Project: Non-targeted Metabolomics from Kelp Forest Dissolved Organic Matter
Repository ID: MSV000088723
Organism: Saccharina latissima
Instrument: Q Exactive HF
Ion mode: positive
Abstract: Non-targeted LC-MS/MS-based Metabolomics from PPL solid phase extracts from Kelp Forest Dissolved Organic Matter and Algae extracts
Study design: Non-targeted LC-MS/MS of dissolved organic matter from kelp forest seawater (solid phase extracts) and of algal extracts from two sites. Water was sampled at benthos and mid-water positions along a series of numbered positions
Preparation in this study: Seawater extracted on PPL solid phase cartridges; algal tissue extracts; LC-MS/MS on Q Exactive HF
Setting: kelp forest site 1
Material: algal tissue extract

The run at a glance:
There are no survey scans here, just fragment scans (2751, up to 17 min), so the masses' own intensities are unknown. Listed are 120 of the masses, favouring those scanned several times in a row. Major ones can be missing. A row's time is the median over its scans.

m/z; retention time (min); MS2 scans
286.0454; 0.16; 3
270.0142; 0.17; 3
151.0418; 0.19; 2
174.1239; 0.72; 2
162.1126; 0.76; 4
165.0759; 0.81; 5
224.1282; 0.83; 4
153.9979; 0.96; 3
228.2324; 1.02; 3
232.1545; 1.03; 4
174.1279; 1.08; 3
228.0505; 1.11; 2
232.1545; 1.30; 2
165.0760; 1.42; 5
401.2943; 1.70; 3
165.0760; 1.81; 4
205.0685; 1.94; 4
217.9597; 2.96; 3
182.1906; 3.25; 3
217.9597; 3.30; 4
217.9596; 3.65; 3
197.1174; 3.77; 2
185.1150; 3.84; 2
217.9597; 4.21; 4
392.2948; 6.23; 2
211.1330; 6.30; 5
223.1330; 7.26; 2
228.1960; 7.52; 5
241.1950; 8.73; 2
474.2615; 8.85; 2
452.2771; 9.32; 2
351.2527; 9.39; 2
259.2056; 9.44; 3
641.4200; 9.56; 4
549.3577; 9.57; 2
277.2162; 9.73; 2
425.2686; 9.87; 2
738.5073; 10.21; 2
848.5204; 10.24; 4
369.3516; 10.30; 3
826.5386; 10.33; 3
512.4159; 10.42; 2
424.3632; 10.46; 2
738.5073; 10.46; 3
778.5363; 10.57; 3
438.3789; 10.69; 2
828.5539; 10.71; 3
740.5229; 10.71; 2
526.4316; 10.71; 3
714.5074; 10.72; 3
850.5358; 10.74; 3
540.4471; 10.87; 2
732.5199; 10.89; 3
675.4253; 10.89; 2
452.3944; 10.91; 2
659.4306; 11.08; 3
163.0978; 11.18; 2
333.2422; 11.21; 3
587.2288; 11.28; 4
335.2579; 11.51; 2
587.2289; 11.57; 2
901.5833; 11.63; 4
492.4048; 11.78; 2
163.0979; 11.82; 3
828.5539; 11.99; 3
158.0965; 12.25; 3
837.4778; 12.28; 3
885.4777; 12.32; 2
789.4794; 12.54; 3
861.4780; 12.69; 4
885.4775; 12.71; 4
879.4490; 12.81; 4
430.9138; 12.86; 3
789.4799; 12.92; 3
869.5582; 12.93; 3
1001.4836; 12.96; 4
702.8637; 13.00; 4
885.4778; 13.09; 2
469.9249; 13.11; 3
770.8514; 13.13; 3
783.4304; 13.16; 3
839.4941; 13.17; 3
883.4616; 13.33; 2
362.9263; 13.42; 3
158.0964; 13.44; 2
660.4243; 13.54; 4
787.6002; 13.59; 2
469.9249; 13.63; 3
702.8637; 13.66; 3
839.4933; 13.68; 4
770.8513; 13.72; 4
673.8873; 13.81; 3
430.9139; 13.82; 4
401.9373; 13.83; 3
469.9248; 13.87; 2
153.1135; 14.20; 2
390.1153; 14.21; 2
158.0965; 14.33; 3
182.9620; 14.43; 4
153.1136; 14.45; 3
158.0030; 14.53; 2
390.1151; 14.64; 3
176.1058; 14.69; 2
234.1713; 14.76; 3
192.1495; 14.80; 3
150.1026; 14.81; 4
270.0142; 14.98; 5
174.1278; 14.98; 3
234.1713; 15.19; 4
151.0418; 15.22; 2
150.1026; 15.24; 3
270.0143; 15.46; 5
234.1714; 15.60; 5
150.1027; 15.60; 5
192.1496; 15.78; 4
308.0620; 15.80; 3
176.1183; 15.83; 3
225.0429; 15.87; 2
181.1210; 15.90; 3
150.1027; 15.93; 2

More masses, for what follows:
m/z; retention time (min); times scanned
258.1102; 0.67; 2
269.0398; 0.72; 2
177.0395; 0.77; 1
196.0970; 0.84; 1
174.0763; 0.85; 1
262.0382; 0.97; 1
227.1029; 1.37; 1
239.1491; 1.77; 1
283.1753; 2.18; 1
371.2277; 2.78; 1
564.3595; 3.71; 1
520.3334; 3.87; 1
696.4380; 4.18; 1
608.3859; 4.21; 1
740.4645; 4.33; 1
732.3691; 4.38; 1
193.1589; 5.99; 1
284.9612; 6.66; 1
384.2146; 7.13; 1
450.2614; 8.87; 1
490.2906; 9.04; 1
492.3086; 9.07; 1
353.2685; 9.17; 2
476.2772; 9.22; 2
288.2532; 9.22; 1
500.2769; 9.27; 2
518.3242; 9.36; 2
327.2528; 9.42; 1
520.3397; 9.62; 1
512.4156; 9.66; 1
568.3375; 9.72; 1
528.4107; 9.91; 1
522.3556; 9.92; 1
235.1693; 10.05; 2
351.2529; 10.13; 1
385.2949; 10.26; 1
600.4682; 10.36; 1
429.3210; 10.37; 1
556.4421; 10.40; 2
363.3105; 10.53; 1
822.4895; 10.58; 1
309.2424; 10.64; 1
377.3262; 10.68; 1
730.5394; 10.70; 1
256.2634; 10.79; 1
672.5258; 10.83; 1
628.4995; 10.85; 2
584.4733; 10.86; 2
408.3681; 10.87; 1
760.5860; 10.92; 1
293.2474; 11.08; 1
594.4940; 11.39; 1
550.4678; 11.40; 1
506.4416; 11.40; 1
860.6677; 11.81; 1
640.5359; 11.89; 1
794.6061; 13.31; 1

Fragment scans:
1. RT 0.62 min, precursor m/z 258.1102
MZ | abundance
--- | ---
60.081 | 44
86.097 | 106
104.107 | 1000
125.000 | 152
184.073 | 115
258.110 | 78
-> C8H21NO6P, seen as [M]+. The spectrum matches Glycero-3-phosphocholine, C[N+](C)(C)CCOP(=O)(O)OCC(O)CO (MSI level 2). Stereochemistry is not determined.
Peaks: m/z 60.081 C3H10N+ (loss of C5H11O6P); m/z 86.097 C5H12N+ (loss of C3H9O6P); m/z 104.107 C5H14NO+ (loss of C3H7O5P); m/z 125.000 C2H6O4P+ (loss of C6H15NO2); m/z 184.073 C5H15NO4P+ (loss of C3H6O2); m/z 258.110 C8H21NO6P+ (precursor)

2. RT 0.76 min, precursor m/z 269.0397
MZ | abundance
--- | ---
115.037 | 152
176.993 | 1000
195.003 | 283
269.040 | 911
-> [M+Na]+ of C6H15O8P; best candidate, uncertain: glycero-3-phospho-(1'-glycerol), O=P(O)(OCC(O)CO)OCC(O)CO. (p = 0.51).
Peaks: m/z 115.037 C3H8NaO3+ (loss of C3H7O5P); m/z 176.993 C3H7NaO5P+ (loss of C3H8O3); m/z 195.003 C3H9NaO6P+ (loss of C3H6O2); m/z 269.040 C6H15NaO8P+ (precursor)
Chance of each structure for C6H15O8P [M+Na]+: glycero-3-phospho-(1'-glycerol), O=P(O)(OCC(O)CO)OCC(O)CO (51%); bis(1,3-dihydroxypropan-2-yl) hydrogen phosphate, O=P(O)(OC(CO)CO)OC(CO)CO (7%); O=P(O)(OCC(O)CO)OC(CO)CO (4%); something else (38%)

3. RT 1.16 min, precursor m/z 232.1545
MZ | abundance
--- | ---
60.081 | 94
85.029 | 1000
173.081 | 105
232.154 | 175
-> Lipid CAR 4:0 (C11H22NO4, [M]+), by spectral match. Branching and the place of the chain on the backbone are not determined.
Peaks: m/z 60.081 C3H10N+ (loss of C8H12O4); m/z 85.029 C4H5O2+ (loss of C7H17NO2); m/z 173.081 C8H13O4+ (loss of C3H9N); m/z 232.154 C11H22NO4+ (precursor)

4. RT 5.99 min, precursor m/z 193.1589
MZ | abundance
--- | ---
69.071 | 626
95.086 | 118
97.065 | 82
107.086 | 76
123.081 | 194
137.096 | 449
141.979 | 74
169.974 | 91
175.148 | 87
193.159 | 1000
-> [M+H]+ of C13H20O; best candidate, uncertain: Ionone, CC(=O)C=CC1C(C)=CCCC1(C)C. (p = 0.56).
Peaks: m/z 69.071 C5H9+ (loss of C8H12O); m/z 95.086 C7H11+ (loss of C6H10O); m/z 97.065 C6H9O+ (loss of C7H12); m/z 107.086 C8H11+ (loss of C5H10O); m/z 123.081 C8H11O+ (loss of C5H10); m/z 137.096 C9H13O+ (loss of C4H8); m/z 175.148 C13H19+ (loss of H2O); m/z 193.159 C13H21O+ (precursor)
Chance of each structure for C13H20O [M+H]+: Ionone, CC(=O)C=CC1C(C)=CCCC1(C)C (56%); Cycloionone, CC1=CC=C2C(C)(C)CCCC2(C)O1 (6%); something else (38%)

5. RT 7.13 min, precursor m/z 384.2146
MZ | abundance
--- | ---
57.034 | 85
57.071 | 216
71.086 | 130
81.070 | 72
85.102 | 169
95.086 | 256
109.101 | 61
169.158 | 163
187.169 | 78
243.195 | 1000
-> LPE 11:0, C16H34NO7P, [M+H]+; lysophosphatidylethanolamine by its class-specific fragments. Branching and the place of the chain on the backbone are not determined.
Peaks: m/z 57.034 C3H5O+; m/z 57.071 C4H9+; m/z 71.086 C5H11+; m/z 81.070 C6H9+; m/z 85.102 C6H13+; m/z 95.086 C7H11+; m/z 109.101 C8H13+; m/z 169.158 C11H21O+; m/z 187.169 C11H23O2+ (loss of C5H12NO5P); m/z 243.195 C14H27O3+ (loss of C2H8NO4P)

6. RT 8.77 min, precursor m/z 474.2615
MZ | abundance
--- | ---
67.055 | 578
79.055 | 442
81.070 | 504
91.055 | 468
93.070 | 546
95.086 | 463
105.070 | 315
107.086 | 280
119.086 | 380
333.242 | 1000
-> Fragments are those of a lysophosphatidylethanolamine. Mass fits LPE 18:4, C23H40NO7P, as [M+H]+. The chain is known only by its carbons and double bonds.
Peaks: m/z 67.055 C5H7+; m/z 79.055 C6H7+; m/z 81.070 C6H9+; m/z 91.055 C7H7+; m/z 93.070 C7H9+; m/z 95.086 C7H11+; m/z 105.070 C8H9+; m/z 107.086 C8H11+; m/z 119.086 C9H11+

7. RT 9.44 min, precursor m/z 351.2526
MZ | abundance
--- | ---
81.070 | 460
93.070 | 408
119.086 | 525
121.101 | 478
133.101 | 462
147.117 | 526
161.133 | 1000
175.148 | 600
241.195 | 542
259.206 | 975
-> Likely the lipid MG 18:4 (C21H34O4, [M+H]+). (p = 0.71).
Peaks: m/z 81.070 C6H9+; m/z 93.070 C7H9+; m/z 119.086 C9H11+; m/z 121.101 C9H13+; m/z 133.101 C10H13+; m/z 147.117 C11H15+; m/z 161.133 C12H17+ (loss of C9H18O4); m/z 175.148 C13H19+ (loss of C8H16O4); m/z 241.195 C18H25+; m/z 259.206 C18H27O+ (loss of C3H8O3)

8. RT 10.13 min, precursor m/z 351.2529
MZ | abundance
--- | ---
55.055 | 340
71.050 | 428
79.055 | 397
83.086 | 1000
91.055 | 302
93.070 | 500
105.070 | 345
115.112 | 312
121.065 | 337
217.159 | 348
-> A weak lead: FA 20:4;O2 methyl ester, C21H34O4, [M+H]+. (p = 0.50).
Peaks: m/z 55.055 C4H7+; m/z 71.050 C4H7O+; m/z 79.055 C6H7+; m/z 83.086 C6H11+; m/z 91.055 C7H7+; m/z 93.070 C7H9+; m/z 105.070 C8H9+; m/z 115.112 C7H15O+; m/z 121.065 C8H9O+; m/z 217.159 C15H21O+ (loss of C6H14O3)

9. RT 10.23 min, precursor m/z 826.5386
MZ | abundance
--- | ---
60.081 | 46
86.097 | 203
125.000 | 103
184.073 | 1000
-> PC 40:10, C48H76NO8P, [M+H]+; phosphatidylcholine by its class-specific fragments. Sum composition; the individual chains are not resolved.
Peaks: m/z 60.081 C3H10N+; m/z 86.097 C5H12N+; m/z 125.000 C2H6O4P+; m/z 184.073 C5H15NO4P+

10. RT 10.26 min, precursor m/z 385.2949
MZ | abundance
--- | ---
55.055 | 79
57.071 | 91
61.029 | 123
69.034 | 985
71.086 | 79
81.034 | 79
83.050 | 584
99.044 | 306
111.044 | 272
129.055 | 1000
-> Tentatively Span 40, CCCCCCCCCCCCCCCC(=O)OCC(O)C1OCC(O)C1O or a related isomer (C22H42O6, [M+H-H2O]+). (p = 0.64).
Peaks: m/z 55.055 C4H7+; m/z 57.071 C4H9+; m/z 61.029 C2H5O2+; m/z 69.034 C4H5O+; m/z 71.086 C5H11+; m/z 81.034 C5H5O+; m/z 83.050 C5H7O+; m/z 99.044 C5H7O2+; m/z 111.044 C6H7O2+; m/z 129.055 C6H9O3+

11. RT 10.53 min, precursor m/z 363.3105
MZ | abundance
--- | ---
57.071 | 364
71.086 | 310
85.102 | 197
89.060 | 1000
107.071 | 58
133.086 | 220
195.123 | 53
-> Neutral formula C20H42O5 ([M+H]+); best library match 3,6,9,12-Tetraoxatetracosan-1-ol, SMILES CCCCCCCCCCCCOCCOCCOCCOCCO. Branching and double-bond position are not determined by this spectrum.
Peaks: m/z 57.071 C4H9+; m/z 71.086 C5H11+; m/z 85.102 C6H13+; m/z 107.071 C4H11O3+; m/z 195.123 C8H19O5+ (loss of C12H24)

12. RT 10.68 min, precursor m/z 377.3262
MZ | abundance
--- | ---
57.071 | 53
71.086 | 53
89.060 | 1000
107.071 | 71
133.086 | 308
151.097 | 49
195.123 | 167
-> Tentatively 2-[2-[2-(2-tridecoxyethoxy)ethoxy]ethoxy]ethanol, CCCCCCCCCCCCCOCCOCCOCCOCCO or a related isomer (C21H44O5, [M+H]+). (p = 0.58). Class: Organooxygen compounds.
Peaks: m/z 57.071 C4H9+; m/z 71.086 C5H11+; m/z 107.071 C4H11O3+; m/z 151.097 C6H15O4+; m/z 195.123 C8H19O5+ (loss of C13H26)

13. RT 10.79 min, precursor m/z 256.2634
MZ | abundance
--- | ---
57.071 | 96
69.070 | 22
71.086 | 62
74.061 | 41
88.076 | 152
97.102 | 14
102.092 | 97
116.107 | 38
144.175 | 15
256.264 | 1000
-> Likely Palmitamide, CCCCCCCCCCCCCCCC(N)=O or a close isomer (C16H33NO, [M+H]+). (p = 0.86).
Peaks: m/z 57.071 C4H9+ (loss of C12H25NO); m/z 69.070 C5H9+ (loss of C11H25NO); m/z 71.086 C5H11+ (loss of C11H23NO); m/z 74.061 C3H8NO+ (loss of C13H26); m/z 88.076 C4H10NO+ (loss of C12H24); m/z 97.102 C7H13+ (loss of C9H21NO); m/z 102.092 C5H12NO+ (loss of C11H22); m/z 116.107 C6H14NO+ (loss of C10H20); m/z 144.175 C9H22N+ (loss of C7H12O); m/z 256.264 C16H34NO+ (precursor)

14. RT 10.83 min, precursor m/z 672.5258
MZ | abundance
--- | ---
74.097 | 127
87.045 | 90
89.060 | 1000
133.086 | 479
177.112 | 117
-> Likely CCCCCCCCCCCCCCOCCOCCOCCOCCOCCOCCOCCOCCOCCOCCO or a close isomer (C34H70O11, [M+NH4]+). (p = 0.74).
Peaks: m/z 87.045 C4H7O2+; m/z 89.060 C4H9O2+; m/z 133.086 C6H13O3+; m/z 177.112 C8H17O4+

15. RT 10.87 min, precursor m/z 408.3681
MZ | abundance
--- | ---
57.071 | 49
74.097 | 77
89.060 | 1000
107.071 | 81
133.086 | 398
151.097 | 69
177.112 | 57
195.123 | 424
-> Tentatively 2-[2-[2-(2-tetradecoxyethoxy)ethoxy]ethoxy]ethanol, CCCCCCCCCCCCCCOCCOCCOCCOCCO or a related isomer (C22H46O5, [M+NH4]+). (p = 0.64).
Peaks: m/z 57.071 C4H9+; m/z 107.071 C4H11O3+; m/z 151.097 C6H15O4+; m/z 195.123 C8H19O5+

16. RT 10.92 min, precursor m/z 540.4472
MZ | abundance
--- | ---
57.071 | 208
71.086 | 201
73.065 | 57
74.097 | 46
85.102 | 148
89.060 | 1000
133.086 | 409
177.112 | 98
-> Tentatively CCCCCCCCCCCCCCOCCOCCOCCOCCOCCOCCOCCO or a related isomer (C28H58O8, [M+NH4]+). (p = 0.61). Class: Organooxygen compounds.
Peaks: m/z 57.071 C4H9+; m/z 71.086 C5H11+; m/z 73.065 C4H9O+; m/z 85.102 C6H13+

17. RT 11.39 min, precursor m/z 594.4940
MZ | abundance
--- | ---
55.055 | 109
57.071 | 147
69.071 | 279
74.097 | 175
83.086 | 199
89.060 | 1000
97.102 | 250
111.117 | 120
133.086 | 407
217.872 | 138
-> Tentatively CCCCCCCCC=CCCCCCCCCOCCOCCOCCOCCOCCOCCOCCO or a related isomer (C32H64O8, [M+NH4]+). (p = 0.60).
Peaks: m/z 55.055 C4H7+; m/z 57.071 C4H9+; m/z 69.071 C5H9+; m/z 83.086 C6H11+; m/z 97.102 C7H13+; m/z 111.117 C8H15+

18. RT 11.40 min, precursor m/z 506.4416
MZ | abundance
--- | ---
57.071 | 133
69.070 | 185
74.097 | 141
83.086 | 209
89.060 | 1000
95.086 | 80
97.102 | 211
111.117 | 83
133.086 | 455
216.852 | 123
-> Tentatively CCCCCCCCC=CCCCCCCCCOCCOCCOCCOCCOCCO or a related isomer (C28H56O6, [M+NH4]+). (p = 0.60).
Peaks: m/z 57.071 C4H9+; m/z 69.070 C5H9+; m/z 83.086 C6H11+; m/z 95.086 C7H11+; m/z 97.102 C7H13+; m/z 111.117 C8H15+

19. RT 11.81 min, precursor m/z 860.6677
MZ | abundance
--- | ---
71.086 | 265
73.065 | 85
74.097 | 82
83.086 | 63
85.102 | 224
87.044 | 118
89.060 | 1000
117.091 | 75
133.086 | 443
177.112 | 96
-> Tentatively CCCCCCCCCCCCCCCCCCOCCOCCOCCOCCOCCOCCOCCOCCOCCOCCOCCOCCOCCO or a related isomer (C44H90O14, [M+NH4]+). (p = 0.52).
Peaks: m/z 71.086 C5H11+; m/z 73.065 C4H9O+; m/z 83.086 C6H11+; m/z 85.102 C6H13+; m/z 87.044 C4H7O2+; m/z 89.060 C4H9O2+; m/z 117.091 C6H13O2+; m/z 133.086 C6H13O3+; m/z 177.112 C8H17O4+

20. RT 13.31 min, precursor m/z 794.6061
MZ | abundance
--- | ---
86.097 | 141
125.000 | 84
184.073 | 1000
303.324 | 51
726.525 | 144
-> [M+H]+ of PC O-38:5, C46H84NO7P (rule-based lipid annotation). Sum composition; the individual chains are not resolved.
Peaks: m/z 86.097 C5H12N+; m/z 125.000 C2H6O4P+; m/z 184.073 C5H15NO4P+

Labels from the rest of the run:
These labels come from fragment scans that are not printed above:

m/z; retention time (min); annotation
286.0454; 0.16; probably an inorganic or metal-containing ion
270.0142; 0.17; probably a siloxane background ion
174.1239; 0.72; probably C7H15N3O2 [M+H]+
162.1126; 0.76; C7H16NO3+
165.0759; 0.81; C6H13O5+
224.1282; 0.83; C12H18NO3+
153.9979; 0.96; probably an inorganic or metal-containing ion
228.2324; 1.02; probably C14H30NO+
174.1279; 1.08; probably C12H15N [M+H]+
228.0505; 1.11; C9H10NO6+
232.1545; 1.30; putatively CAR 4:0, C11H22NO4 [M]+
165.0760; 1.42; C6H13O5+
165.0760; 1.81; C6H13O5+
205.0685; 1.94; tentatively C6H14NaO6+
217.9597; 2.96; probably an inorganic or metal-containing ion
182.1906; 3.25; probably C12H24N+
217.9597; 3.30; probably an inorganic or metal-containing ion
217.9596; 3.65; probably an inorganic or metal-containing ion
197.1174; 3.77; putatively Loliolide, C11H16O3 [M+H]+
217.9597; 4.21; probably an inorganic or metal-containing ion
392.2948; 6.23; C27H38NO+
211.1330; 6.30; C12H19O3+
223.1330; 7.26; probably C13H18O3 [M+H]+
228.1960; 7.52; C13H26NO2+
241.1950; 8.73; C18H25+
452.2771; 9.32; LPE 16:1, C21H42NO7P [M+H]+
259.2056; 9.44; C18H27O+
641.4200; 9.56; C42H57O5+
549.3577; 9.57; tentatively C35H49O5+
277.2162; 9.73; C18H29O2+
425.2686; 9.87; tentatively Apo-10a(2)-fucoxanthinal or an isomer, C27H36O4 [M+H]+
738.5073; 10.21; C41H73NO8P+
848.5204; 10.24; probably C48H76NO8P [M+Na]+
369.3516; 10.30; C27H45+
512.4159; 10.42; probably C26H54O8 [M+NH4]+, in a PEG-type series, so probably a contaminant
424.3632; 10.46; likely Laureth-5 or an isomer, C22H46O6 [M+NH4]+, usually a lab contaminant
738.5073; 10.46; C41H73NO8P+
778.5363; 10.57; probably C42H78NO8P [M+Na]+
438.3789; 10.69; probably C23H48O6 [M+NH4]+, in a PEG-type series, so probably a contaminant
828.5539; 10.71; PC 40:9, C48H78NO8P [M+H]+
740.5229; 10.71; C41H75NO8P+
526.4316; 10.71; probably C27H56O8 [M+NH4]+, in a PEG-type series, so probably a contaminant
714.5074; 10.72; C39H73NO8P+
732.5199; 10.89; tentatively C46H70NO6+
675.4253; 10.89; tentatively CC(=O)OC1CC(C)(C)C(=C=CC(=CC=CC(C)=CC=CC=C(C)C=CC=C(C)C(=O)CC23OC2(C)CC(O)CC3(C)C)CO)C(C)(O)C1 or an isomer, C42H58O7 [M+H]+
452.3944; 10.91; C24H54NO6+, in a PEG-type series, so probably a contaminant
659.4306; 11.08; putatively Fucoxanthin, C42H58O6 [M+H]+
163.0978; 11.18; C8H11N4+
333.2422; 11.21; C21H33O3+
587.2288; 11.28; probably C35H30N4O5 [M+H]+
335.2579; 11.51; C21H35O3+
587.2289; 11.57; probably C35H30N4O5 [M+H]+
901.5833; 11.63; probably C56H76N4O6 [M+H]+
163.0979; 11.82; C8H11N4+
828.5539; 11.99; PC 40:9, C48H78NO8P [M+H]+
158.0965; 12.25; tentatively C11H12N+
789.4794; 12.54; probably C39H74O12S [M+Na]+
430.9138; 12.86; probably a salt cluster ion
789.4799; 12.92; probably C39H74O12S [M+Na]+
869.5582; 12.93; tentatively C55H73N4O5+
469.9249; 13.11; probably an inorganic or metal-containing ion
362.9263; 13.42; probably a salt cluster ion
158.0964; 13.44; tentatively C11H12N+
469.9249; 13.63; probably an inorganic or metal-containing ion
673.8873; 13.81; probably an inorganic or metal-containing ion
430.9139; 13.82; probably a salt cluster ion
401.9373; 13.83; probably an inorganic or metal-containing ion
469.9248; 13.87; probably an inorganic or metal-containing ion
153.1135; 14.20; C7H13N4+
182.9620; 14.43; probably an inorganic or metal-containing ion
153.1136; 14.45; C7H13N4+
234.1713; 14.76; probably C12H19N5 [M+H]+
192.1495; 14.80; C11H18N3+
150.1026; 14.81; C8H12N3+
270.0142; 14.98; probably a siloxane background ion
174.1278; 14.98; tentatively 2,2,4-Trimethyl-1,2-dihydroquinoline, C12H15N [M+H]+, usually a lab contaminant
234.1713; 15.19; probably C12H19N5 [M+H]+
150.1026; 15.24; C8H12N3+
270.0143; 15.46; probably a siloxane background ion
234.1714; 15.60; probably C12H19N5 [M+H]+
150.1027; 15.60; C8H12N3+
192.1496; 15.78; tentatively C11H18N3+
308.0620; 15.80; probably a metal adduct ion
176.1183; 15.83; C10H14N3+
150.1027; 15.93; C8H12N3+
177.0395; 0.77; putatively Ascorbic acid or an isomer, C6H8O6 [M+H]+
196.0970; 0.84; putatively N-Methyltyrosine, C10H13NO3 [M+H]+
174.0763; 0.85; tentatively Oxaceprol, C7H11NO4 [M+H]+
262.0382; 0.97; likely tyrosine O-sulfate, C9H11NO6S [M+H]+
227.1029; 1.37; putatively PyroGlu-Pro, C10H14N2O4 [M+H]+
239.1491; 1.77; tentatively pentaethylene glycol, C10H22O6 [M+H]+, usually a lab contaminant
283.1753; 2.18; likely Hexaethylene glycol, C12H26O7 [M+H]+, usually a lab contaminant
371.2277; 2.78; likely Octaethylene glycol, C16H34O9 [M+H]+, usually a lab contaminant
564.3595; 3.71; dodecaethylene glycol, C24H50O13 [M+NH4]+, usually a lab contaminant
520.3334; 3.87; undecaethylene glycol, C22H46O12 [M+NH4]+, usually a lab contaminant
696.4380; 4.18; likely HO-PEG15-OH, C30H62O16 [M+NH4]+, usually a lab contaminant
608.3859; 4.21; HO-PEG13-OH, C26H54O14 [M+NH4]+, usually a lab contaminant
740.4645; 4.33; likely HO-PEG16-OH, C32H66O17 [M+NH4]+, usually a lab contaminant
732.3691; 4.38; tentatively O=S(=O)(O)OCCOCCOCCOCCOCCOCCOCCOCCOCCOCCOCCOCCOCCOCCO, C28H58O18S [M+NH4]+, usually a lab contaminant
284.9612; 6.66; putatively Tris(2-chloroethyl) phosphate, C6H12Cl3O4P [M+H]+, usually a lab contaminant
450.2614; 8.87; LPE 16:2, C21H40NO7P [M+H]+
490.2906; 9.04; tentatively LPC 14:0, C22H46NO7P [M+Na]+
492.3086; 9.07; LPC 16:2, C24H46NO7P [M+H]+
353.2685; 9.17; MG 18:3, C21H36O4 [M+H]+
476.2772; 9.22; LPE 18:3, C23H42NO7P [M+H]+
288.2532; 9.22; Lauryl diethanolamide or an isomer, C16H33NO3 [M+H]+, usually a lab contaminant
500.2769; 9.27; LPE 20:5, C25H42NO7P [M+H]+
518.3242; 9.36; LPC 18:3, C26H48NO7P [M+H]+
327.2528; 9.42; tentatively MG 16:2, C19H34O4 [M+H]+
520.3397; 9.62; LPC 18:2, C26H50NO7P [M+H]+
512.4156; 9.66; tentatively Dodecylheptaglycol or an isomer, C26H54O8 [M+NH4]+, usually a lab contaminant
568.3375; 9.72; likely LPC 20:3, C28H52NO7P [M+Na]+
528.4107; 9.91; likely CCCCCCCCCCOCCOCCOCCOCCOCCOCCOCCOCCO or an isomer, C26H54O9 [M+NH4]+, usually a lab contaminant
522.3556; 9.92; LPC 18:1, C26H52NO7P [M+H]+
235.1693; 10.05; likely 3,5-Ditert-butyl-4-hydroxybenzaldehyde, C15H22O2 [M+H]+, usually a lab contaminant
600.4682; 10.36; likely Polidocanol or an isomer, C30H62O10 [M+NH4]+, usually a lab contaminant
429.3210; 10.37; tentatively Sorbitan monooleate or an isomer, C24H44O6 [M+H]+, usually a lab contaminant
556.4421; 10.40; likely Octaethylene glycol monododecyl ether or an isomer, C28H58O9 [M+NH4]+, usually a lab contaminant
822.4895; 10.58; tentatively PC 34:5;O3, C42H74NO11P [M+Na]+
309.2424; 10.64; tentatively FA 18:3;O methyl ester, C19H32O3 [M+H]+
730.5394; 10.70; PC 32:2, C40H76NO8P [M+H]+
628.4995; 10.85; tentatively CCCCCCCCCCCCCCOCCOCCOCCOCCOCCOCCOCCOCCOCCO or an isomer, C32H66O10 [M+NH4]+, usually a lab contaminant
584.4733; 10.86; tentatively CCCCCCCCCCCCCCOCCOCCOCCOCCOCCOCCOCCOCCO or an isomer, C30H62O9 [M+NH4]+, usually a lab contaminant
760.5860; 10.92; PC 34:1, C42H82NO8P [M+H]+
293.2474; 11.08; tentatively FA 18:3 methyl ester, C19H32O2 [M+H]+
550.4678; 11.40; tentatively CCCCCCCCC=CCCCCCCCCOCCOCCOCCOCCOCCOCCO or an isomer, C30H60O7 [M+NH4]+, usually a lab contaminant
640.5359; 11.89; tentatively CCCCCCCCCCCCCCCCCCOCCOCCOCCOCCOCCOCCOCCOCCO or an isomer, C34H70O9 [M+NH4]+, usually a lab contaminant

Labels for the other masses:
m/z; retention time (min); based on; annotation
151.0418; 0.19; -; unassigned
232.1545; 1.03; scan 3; putatively CAR 4:0, C11H22NO4 [M]+
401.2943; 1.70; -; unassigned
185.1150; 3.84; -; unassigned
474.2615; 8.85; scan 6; LPE 18:4, C23H40NO7P [M+H]+
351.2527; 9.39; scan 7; likely MG 18:4, C21H34O4 [M+H]+
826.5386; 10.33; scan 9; PC 40:10, C48H76NO8P [M+H]+
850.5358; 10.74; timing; probably [M+Na]+ of the molecule that gives 828.5539 (PC 40:9)
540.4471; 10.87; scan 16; tentatively CCCCCCCCCCCCCCOCCOCCOCCOCCOCCOCCOCCO or an isomer, C28H58O8 [M+NH4]+, usually a lab contaminant
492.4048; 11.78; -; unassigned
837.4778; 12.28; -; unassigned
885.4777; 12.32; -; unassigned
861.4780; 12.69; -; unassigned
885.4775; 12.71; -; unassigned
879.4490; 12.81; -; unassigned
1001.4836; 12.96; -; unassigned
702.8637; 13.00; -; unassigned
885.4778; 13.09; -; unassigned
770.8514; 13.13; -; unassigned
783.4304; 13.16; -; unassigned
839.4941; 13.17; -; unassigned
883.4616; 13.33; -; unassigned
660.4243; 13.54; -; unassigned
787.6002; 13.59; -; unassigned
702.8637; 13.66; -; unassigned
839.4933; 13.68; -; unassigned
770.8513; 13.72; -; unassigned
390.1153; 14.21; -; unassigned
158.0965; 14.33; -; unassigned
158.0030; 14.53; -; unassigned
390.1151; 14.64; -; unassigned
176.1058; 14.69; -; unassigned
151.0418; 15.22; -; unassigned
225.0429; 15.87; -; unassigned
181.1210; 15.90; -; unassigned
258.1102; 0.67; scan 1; putatively Glycero-3-phosphocholine, C8H21NO6P [M]+
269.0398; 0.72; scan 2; tentatively glycero-3-phospho-(1'-glycerol), C6H15O8P [M+Na]+
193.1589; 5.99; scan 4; tentatively Ionone, C13H20O [M+H]+
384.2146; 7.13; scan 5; LPE 11:0, C16H34NO7P [M+H]+
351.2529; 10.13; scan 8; tentatively FA 20:4;O2 methyl ester, C21H34O4 [M+H]+
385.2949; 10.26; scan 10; tentatively Span 40 or an isomer, C22H42O6 [M+H-H2O]+, usually a lab contaminant
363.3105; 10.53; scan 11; putatively 3,6,9,12-Tetraoxatetracosan-1-ol or an isomer, C20H42O5 [M+H]+, usually a lab contaminant
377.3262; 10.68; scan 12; tentatively 2-[2-[2-(2-tridecoxyethoxy)ethoxy]ethoxy]ethanol or an isomer, C21H44O5 [M+H]+, usually a lab contaminant
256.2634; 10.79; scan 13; likely Palmitamide or an isomer, C16H33NO [M+H]+, usually a lab contaminant
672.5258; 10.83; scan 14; likely CCCCCCCCCCCCCCOCCOCCOCCOCCOCCOCCOCCOCCOCCOCCO or an isomer, C34H70O11 [M+NH4]+, usually a lab contaminant
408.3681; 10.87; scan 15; tentatively 2-[2-[2-(2-tetradecoxyethoxy)ethoxy]ethoxy]ethanol or an isomer, C22H46O5 [M+NH4]+, usually a lab contaminant
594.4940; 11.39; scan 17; tentatively CCCCCCCCC=CCCCCCCCCOCCOCCOCCOCCOCCOCCOCCO or an isomer, C32H64O8 [M+NH4]+, usually a lab contaminant
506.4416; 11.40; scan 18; tentatively CCCCCCCCC=CCCCCCCCCOCCOCCOCCOCCOCCO or an isomer, C28H56O6 [M+NH4]+, usually a lab contaminant
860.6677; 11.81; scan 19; tentatively CCCCCCCCCCCCCCCCCCOCCOCCOCCOCCOCCOCCOCCOCCOCCOCCOCCOCCOCCO or an isomer, C44H90O14 [M+NH4]+, usually a lab contaminant
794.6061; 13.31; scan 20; PC O-38:5, C46H84NO7P [M+H]+

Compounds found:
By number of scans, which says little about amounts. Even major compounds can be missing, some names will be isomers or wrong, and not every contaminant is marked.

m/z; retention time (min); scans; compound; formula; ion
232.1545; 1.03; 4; putatively CAR 4:0; C11H22NO4; [M]+
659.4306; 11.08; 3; putatively Fucoxanthin; C42H58O6; [M+H]+
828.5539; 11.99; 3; PC 40:9; C48H78NO8P; [M+H]+
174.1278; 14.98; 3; tentatively 2,2,4-Trimethyl-1,2-dihydroquinoline, usually a lab contaminant; C12H15N; [M+H]+
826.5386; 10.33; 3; PC 40:10; C48H76NO8P; [M+H]+
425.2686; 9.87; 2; tentatively Apo-10a(2)-fucoxanthinal or an isomer; C27H36O4; [M+H]+
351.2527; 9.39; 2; likely MG 18:4; C21H34O4; [M+H]+
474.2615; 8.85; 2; LPE 18:4; C23H40NO7P; [M+H]+
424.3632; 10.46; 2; likely Laureth-5 or an isomer, usually a lab contaminant; C22H46O6; [M+NH4]+
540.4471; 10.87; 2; tentatively CCCCCCCCCCCCCCOCCOCCOCCOCCOCCOCCOCCO or an isomer, usually a lab contaminant; C28H58O8; [M+NH4]+
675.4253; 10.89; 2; tentatively CC(=O)OC1CC(C)(C)C(=C=CC(=CC=CC(C)=CC=CC=C(C)C=CC=C(C)C(=O)CC23OC2(C)CC(O)CC3(C)C)CO)C(C)(O)C1 or an isomer; C42H58O7; [M+H]+
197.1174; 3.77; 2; putatively Loliolide; C11H16O3; [M+H]+
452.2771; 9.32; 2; LPE 16:1; C21H42NO7P; [M+H]+
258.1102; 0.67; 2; putatively Glycero-3-phosphocholine; C8H21NO6P; [M]+
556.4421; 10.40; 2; likely Octaethylene glycol monododecyl ether or an isomer, usually a lab contaminant; C28H58O9; [M+NH4]+
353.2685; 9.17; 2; MG 18:3; C21H36O4; [M+H]+
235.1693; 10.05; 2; likely 3,5-Ditert-butyl-4-hydroxybenzaldehyde, usually a lab contaminant; C15H22O2; [M+H]+
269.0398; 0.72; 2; tentatively glycero-3-phospho-(1'-glycerol); C6H15O8P; [M+Na]+
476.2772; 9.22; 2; LPE 18:3; C23H42NO7P; [M+H]+
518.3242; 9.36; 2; LPC 18:3; C26H48NO7P; [M+H]+
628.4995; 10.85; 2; tentatively CCCCCCCCCCCCCCOCCOCCOCCOCCOCCOCCOCCOCCOCCO or an isomer, usually a lab contaminant; C32H66O10; [M+NH4]+
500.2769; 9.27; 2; LPE 20:5; C25H42NO7P; [M+H]+
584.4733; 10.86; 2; tentatively CCCCCCCCCCCCCCOCCOCCOCCOCCOCCOCCOCCOCCO or an isomer, usually a lab contaminant; C30H62O9; [M+NH4]+
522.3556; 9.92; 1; LPC 18:1; C26H52NO7P; [M+H]+
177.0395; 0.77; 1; putatively Ascorbic acid or an isomer; C6H8O6; [M+H]+
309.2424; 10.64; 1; tentatively FA 18:3;O methyl ester; C19H32O3; [M+H]+
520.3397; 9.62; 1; LPC 18:2; C26H50NO7P; [M+H]+
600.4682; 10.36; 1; likely Polidocanol or an isomer, usually a lab contaminant; C30H62O10; [M+NH4]+
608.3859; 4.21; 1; HO-PEG13-OH, usually a lab contaminant; C26H54O14; [M+NH4]+
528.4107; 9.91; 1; likely CCCCCCCCCCOCCOCCOCCOCCOCCOCCOCCOCCO or an isomer, usually a lab contaminant; C26H54O9; [M+NH4]+
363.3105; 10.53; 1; putatively 3,6,9,12-Tetraoxatetracosan-1-ol or an isomer, usually a lab contaminant; C20H42O5; [M+H]+
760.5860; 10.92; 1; PC 34:1; C42H82NO8P; [M+H]+
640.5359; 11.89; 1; tentatively CCCCCCCCCCCCCCCCCCOCCOCCOCCOCCOCCOCCOCCOCCO or an isomer, usually a lab contaminant; C34H70O9; [M+NH4]+
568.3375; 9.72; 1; likely LPC 20:3; C28H52NO7P; [M+Na]+
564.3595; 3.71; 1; dodecaethylene glycol, usually a lab contaminant; C24H50O13; [M+NH4]+
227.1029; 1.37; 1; putatively PyroGlu-Pro; C10H14N2O4; [M+H]+
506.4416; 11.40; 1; tentatively CCCCCCCCC=CCCCCCCCCOCCOCCOCCOCCOCCO or an isomer, usually a lab contaminant; C28H56O6; [M+NH4]+
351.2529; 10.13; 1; tentatively FA 20:4;O2 methyl ester; C21H34O4; [M+H]+
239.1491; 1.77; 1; tentatively pentaethylene glycol, usually a lab contaminant; C10H22O6; [M+H]+
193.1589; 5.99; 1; tentatively Ionone; C13H20O; [M+H]+
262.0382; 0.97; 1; likely tyrosine O-sulfate; C9H11NO6S; [M+H]+
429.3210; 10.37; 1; tentatively Sorbitan monooleate or an isomer, usually a lab contaminant; C24H44O6; [M+H]+
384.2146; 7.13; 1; LPE 11:0; C16H34NO7P; [M+H]+
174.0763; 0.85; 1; tentatively Oxaceprol; C7H11NO4; [M+H]+
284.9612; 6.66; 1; putatively Tris(2-chloroethyl) phosphate, usually a lab contaminant; C6H12Cl3O4P; [M+H]+
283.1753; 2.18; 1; likely Hexaethylene glycol, usually a lab contaminant; C12H26O7; [M+H]+
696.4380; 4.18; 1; likely HO-PEG15-OH, usually a lab contaminant; C30H62O16; [M+NH4]+
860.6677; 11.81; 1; tentatively CCCCCCCCCCCCCCCCCCOCCOCCOCCOCCOCCOCCOCCOCCOCCOCCOCCOCCOCCO or an isomer, usually a lab contaminant; C44H90O14; [M+NH4]+
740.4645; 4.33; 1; likely HO-PEG16-OH, usually a lab contaminant; C32H66O17; [M+NH4]+
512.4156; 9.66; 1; tentatively Dodecylheptaglycol or an isomer, usually a lab contaminant; C26H54O8; [M+NH4]+
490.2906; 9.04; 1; tentatively LPC 14:0; C22H46NO7P; [M+Na]+
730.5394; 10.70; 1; PC 32:2; C40H76NO8P; [M+H]+
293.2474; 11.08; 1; tentatively FA 18:3 methyl ester; C19H32O2; [M+H]+
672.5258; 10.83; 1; likely CCCCCCCCCCCCCCOCCOCCOCCOCCOCCOCCOCCOCCOCCOCCO or an isomer, usually a lab contaminant; C34H70O11; [M+NH4]+
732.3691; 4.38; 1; tentatively O=S(=O)(O)OCCOCCOCCOCCOCCOCCOCCOCCOCCOCCOCCOCCOCCOCCO, usually a lab contaminant; C28H58O18S; [M+NH4]+
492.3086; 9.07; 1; LPC 16:2; C24H46NO7P; [M+H]+
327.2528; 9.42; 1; tentatively MG 16:2; C19H34O4; [M+H]+
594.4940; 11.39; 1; tentatively CCCCCCCCC=CCCCCCCCCOCCOCCOCCOCCOCCOCCOCCO or an isomer, usually a lab contaminant; C32H64O8; [M+NH4]+
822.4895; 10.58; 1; tentatively PC 34:5;O3; C42H74NO11P; [M+Na]+
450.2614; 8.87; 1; LPE 16:2; C21H40NO7P; [M+H]+
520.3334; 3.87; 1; undecaethylene glycol, usually a lab contaminant; C22H46O12; [M+NH4]+
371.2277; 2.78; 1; likely Octaethylene glycol, usually a lab contaminant; C16H34O9; [M+H]+
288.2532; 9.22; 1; Lauryl diethanolamide or an isomer, usually a lab contaminant; C16H33NO3; [M+H]+
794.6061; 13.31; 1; PC O-38:5; C46H84NO7P; [M+H]+
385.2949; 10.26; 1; tentatively Span 40 or an isomer, usually a lab contaminant; C22H42O6; [M+H-H2O]+
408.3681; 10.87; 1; tentatively 2-[2-[2-(2-tetradecoxyethoxy)ethoxy]ethoxy]ethanol or an isomer, usually a lab contaminant; C22H46O5; [M+NH4]+
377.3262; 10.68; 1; tentatively 2-[2-[2-(2-tridecoxyethoxy)ethoxy]ethoxy]ethanol or an isomer, usually a lab contaminant; C21H44O5; [M+H]+
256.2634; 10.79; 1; likely Palmitamide or an isomer, usually a lab contaminant; C16H33NO; [M+H]+
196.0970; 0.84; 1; putatively N-Methyltyrosine; C10H13NO3; [M+H]+
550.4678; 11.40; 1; tentatively CCCCCCCCC=CCCCCCCCCOCCOCCOCCOCCOCCOCCO or an isomer, usually a lab contaminant; C30H60O7; [M+NH4]+